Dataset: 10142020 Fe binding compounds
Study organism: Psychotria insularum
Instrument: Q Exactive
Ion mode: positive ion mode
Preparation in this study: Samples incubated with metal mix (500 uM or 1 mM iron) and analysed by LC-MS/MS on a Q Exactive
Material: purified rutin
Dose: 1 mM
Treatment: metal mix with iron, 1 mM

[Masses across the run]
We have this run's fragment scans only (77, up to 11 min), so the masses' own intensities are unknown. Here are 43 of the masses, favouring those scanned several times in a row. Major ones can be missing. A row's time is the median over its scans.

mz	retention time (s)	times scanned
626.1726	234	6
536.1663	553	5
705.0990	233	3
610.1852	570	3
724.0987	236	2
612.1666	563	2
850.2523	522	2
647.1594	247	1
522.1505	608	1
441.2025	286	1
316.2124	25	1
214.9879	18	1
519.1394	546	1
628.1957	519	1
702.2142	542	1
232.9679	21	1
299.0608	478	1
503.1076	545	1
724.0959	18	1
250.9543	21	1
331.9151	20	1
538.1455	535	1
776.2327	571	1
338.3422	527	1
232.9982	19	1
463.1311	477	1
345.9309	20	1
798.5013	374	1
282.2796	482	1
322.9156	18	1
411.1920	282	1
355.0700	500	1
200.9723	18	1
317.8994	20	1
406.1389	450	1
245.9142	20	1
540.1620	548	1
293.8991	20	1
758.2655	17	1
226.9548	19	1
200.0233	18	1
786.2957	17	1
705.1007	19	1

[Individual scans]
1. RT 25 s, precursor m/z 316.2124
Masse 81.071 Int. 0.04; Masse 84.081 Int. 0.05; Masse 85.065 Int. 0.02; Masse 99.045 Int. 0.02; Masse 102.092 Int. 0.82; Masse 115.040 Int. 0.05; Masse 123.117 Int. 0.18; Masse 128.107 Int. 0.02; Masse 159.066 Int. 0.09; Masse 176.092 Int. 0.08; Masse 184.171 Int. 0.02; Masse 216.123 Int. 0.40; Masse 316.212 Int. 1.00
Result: Tentatively COC(=O)CCC(=O)OCCN1C(C)(C)CC(O)CC1(C)C or a related isomer (C16H29NO5, [M+H]+).
Peak assignments: 316.212 C16H30NO5+ (precursor); 216.123 C10H18NO4+; 176.092 C7H14NO4+; 159.066 C7H11O4+; 123.117 C9H15+; 115.040 C5H7O3+; 102.092 C5H12NO+; 84.081 C5H10N+; 81.071 C6H9+
Candidates for C16H29NO5 [M+H]+, with the chance of each: COC(=O)CCC(=O)OCCN1C(C)(C)CC(O)CC1(C)C: 0.37; C=C(CC(=O)OC)OOCCN1C(C)(C)CC(O)CC1(C)C: 0.07; COC(=O)CCC(=O)OCCN1C(C)(C)CCC(O)C1(C)C: 0.05; other: 0.51

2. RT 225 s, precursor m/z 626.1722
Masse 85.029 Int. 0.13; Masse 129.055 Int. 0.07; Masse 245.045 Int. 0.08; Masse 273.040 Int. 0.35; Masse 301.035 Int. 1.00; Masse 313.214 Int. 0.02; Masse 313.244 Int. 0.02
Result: C27H32NO16+; most likely C27H28O16 as [M+NH4]+. No structure assigned.
Peak assignments: 301.035 C15H9O7+; 273.040 C14H9O6+; 245.045 C13H9O5+; 129.055 C6H9O3+; 85.029 C4H5O2+

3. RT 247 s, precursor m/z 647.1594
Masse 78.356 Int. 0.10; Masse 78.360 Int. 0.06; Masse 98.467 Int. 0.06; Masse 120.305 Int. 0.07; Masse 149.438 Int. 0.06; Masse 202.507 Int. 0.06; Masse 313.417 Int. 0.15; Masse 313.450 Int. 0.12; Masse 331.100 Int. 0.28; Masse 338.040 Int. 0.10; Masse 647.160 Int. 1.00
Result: [M+Na]+ of C28H32O16; probably isorhamnetin-3-O-rutinoside, COc1cc(-c2oc3cc(O)cc(O)c3c(=O)c2OC2OC(COC3OC(C)C(O)C(O)C3O)C(O)C(O)C2O)ccc1O or a near isomer.

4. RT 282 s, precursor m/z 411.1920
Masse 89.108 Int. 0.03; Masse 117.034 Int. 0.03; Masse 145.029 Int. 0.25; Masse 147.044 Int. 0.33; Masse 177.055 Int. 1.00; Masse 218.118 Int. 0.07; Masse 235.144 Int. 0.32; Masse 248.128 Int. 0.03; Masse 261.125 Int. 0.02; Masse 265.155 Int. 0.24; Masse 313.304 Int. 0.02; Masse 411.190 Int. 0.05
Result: [M+H]+ of C23H26N2O5, probably COc1cc(C=CC(=O)NCCCCNC(=O)C=Cc2ccc(O)cc2)ccc1O. Class: Cinnamic acids and derivatives.
Peak assignments: 411.190 C23H27N2O5+ (precursor); 265.155 C14H21N2O3+; 235.144 C13H19N2O2+ (piece *NCCCCNC(=O)C=Cc1ccc(O)cc1); 218.118 C13H16NO2+ (piece *CCCCNC(=O)C=Cc1ccc(O)cc1); 177.055 C10H9O3+ feruloyl acylium; 147.044 C9H7O2+ coumaroyl acylium; 145.029 C9H5O2+
Candidates for C23H26N2O5 [M+H]+, with the chance of each: COc1cc(C=CC(=O)NCCCCNC(=O)C=Cc2ccc(O)cc2)ccc1O: 0.73; Coumaroyl feruloylputrescine, COc1cc(C=CC(=O)N(CCCCN)C(=O)C=Cc2ccc(O)cc2)ccc1O: 0.04; other: 0.23

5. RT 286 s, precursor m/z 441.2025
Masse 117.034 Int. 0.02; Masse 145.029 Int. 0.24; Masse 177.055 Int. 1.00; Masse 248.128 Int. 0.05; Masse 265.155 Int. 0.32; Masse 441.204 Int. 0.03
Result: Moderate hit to Diferuloyl putrescine, COc1cc(C=CC(=O)NCCCCNC(=O)C=Cc2ccc(O)c(OC)c2)ccc1O; C24H28N2O6 as [M+H]+. The formula is firmer than the structure.
Peak assignments: 441.204 C24H29N2O6+ (precursor); 265.155 C14H21N2O3+; 248.128 C14H18NO3+; 177.055 C10H9O3+; 145.029 C9H5O2+; 117.034 C8H5O+

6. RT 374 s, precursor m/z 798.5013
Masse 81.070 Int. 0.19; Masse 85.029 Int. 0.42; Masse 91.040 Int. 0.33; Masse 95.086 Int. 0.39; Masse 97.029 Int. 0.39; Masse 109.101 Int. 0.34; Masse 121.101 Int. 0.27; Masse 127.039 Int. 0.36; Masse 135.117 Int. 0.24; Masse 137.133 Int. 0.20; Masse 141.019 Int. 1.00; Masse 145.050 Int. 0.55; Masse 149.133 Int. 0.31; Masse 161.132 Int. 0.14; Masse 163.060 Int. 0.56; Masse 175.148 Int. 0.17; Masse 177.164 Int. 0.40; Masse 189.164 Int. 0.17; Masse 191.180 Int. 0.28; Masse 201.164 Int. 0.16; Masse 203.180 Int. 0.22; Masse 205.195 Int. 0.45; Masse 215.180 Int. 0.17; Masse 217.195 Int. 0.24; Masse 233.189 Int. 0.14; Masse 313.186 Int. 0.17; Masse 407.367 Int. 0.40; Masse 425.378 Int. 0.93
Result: C42H72NO13+; most likely C42H68O13 as [M+NH4]+. No structure assigned. Class: Prenol lipids.
Peak assignments: 425.378 C30H49O+; 407.367 C30H47+; 313.186 C13H29O8+; 217.195 C16H25+; 215.180 C16H23+; 205.195 C15H25+; 203.180 C15H23+; 201.164 C15H21+; 191.180 C14H23+; 189.164 C14H21+; 177.164 C13H21+; 175.148 C13H19+; 163.060 C6H11O5+; 161.132 C12H17+; 149.133 C11H17+; 145.050 C6H9O4+; 141.019 C6H5O4+; 137.133 C10H17+; 135.117 C10H15+; 127.039 C6H7O3+; 121.101 C9H13+; 109.101 C8H13+; 97.029 C5H5O2+; 95.086 C7H11+; 91.040 C3H7O3+; 85.029 C4H5O2+; 81.070 C6H9+
Candidates for C42H68O13 [M+NH4]+, with the chance of each: Azukisaponin I, CC1(C)CC(O)C2(C)CCC3(C)C(=CCC4C5(C)CCC(OC6OC(C(=O)O)C(O)C(O)C6OC6OC(CO)C(O)C(O)C6O)C(C)(C)C5CCC43C)C2C1: 0.20; CC1(C)CCC2(C)C(O)CC3(C)C(=CCC4C5(C)CCC(OC6OC(C(=O)O)C(O)C(O)C6OC6OC(CO)C(O)C(O)C6O)C(C)(C)C5CCC43C)C2C1: 0.05; CC1(C)CCC2(CO)CCC3(C)C(=CCC4C5(C)CCC(OC6OC(C(=O)O)C(O)C(OC7OC(CO)C(O)C(O)C7O)C6O)C(C)(C)C5CCC43C)C2C1 (in silico): 0.03; other: 0.72

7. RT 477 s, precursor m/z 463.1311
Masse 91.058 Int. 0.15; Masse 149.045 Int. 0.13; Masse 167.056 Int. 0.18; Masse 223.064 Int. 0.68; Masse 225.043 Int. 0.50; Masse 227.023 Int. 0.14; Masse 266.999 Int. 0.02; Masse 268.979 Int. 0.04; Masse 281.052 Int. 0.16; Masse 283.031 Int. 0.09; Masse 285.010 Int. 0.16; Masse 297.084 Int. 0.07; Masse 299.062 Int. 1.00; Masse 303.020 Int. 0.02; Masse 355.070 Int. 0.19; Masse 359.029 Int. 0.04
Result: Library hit: CC1CN(c2ccc(OC(F)(F)F)cc2)CC(C)N1S(=O)(=O)c1cccc2c1CC(C(=O)O)C2; C23H25F3N2O5S; [M+H-2H2O]+.
Peak assignments: 359.029 C17H9F2N2O3S+; 355.070 C19H10F3N2O2+; 303.020 C15H6F3N2S+; 299.062 C16H13NO3S+•; 91.058 C4H11S+

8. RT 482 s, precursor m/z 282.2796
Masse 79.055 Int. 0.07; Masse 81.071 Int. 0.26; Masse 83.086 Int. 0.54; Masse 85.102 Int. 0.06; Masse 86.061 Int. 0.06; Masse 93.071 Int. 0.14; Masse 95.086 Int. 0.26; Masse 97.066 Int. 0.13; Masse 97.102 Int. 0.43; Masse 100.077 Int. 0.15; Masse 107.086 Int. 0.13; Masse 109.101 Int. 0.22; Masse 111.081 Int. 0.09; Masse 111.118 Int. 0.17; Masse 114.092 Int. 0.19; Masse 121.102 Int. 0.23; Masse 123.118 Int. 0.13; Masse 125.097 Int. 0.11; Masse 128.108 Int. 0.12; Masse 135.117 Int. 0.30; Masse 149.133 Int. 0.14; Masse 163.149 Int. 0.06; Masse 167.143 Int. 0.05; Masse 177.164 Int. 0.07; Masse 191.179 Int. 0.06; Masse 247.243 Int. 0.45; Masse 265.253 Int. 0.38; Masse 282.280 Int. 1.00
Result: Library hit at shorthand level: FA 18:1 amide | C18H35NO | [M+H]+. Double-bond position and branching are not determined.
Peak assignments: 282.280 C18H36NO+ (precursor); 265.253 C18H33O+ (loss of NH3); 247.243 C18H31+ (loss of H2O + NH3); 167.143 C11H19O+; 149.133 C11H17+; 135.117 C10H15+; 128.108 C7H14NO+; 125.097 C8H13O+; 123.118 C9H15+; 121.102 C9H13+; 114.092 C6H12NO+; 111.118 C8H15+; 109.101 C8H13+; 107.086 C8H11+; 100.077 C5H10NO+; 97.102 C7H13+; 95.086 C7H11+; 93.071 C7H9+; 86.061 C4H8NO+; 85.102 C6H13+; 83.086 C6H11+; 81.071 C6H9+; 79.055 C6H7+

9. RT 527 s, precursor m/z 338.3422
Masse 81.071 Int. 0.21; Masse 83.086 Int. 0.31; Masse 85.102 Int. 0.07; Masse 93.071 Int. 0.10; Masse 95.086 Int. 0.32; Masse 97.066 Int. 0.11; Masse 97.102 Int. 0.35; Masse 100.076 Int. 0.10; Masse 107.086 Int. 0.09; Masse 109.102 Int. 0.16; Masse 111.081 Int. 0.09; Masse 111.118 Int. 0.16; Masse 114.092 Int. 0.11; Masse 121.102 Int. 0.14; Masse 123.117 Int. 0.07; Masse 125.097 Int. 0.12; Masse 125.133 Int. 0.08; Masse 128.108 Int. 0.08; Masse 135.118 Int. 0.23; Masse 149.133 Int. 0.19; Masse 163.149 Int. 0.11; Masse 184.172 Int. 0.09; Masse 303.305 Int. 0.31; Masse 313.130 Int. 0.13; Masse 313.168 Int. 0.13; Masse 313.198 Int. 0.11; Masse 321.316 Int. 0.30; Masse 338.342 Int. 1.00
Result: C22H44NO+; most likely C22H43NO as [M+H]+. No structure assigned.
Peak assignments: 338.342 C22H44NO+ (precursor); 321.316 C22H41O+ (loss of NH3); 303.305 C22H39+ (loss of H2O + NH3); 163.149 C12H19+; 149.133 C11H17+; 135.118 C10H15+; 128.108 C7H14NO+; 125.133 C9H17+; 125.097 C8H13O+; 123.117 C9H15+; 121.102 C9H13+; 114.092 C6H12NO+; 111.118 C8H15+; 111.081 C7H11O+; 109.102 C8H13+; 107.086 C8H11+; 100.076 C5H10NO+; 97.102 C7H13+; 97.066 C6H9O+; 95.086 C7H11+; 93.071 C7H9+; 85.102 C6H13+; 83.086 C6H11+; 81.071 C6H9+

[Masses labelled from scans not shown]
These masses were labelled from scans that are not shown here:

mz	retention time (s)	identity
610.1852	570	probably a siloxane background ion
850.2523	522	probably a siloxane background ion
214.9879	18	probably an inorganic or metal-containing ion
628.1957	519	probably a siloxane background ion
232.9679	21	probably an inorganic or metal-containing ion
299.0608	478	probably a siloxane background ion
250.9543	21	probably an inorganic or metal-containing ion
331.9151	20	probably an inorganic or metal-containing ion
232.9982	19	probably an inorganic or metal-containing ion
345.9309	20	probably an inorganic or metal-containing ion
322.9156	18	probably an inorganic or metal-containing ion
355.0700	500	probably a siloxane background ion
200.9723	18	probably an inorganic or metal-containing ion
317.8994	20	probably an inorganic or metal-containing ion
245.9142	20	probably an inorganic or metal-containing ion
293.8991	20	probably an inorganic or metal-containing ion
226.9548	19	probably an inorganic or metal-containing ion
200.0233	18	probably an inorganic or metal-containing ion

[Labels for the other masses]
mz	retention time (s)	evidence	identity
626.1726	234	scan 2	probably C27H28O16 [M+NH4]+
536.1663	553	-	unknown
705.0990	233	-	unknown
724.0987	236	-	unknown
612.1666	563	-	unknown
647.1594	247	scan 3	likely isorhamnetin-3-O-rutinoside or an isomer, C28H32O16 [M+Na]+
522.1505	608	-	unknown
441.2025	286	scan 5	tentatively Diferuloyl putrescine or an isomer, C24H28N2O6 [M+H]+
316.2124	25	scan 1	tentatively COC(=O)CCC(=O)OCCN1C(C)(C)CC(O)CC1(C)C or an isomer, C16H29NO5 [M+H]+, usually a lab contaminant
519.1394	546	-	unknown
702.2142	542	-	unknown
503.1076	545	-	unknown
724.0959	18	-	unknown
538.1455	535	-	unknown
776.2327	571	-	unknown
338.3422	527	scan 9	probably C22H43NO [M+H]+
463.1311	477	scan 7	putatively CC1CN(c2ccc(OC(F)(F)F)cc2)CC(C)N1S(=O)(=O)c1cccc2c1CC(C(=O)O)C2, C23H25F3N2O5S [M+H-2H2O]+
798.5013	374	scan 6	probably C42H68O13 [M+NH4]+
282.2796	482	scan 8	putatively FA 18:1 amide, C18H35NO [M+H]+, usually a lab contaminant
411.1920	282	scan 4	likely COc1cc(C=CC(=O)NCCCCNC(=O)C=Cc2ccc(O)cc2)ccc1O, C23H26N2O5 [M+H]+
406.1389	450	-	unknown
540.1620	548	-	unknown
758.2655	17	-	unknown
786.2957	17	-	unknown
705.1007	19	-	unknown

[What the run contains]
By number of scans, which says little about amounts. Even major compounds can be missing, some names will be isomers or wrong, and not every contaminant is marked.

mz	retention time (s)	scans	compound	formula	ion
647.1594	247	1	likely isorhamnetin-3-O-rutinoside or an isomer	C28H32O16	[M+Na]+
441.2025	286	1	tentatively Diferuloyl putrescine or an isomer	C24H28N2O6	[M+H]+
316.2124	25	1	tentatively COC(=O)CCC(=O)OCCN1C(C)(C)CC(O)CC1(C)C or an isomer, usually a lab contaminant	C16H29NO5	[M+H]+
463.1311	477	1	putatively CC1CN(c2ccc(OC(F)(F)F)cc2)CC(C)N1S(=O)(=O)c1cccc2c1CC(C(=O)O)C2	C23H25F3N2O5S	[M+H-2H2O]+
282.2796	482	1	putatively FA 18:1 amide, usually a lab contaminant	C18H35NO	[M+H]+
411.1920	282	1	likely COc1cc(C=CC(=O)NCCCCNC(=O)C=Cc2ccc(O)cc2)ccc1O	C23H26N2O5	[M+H]+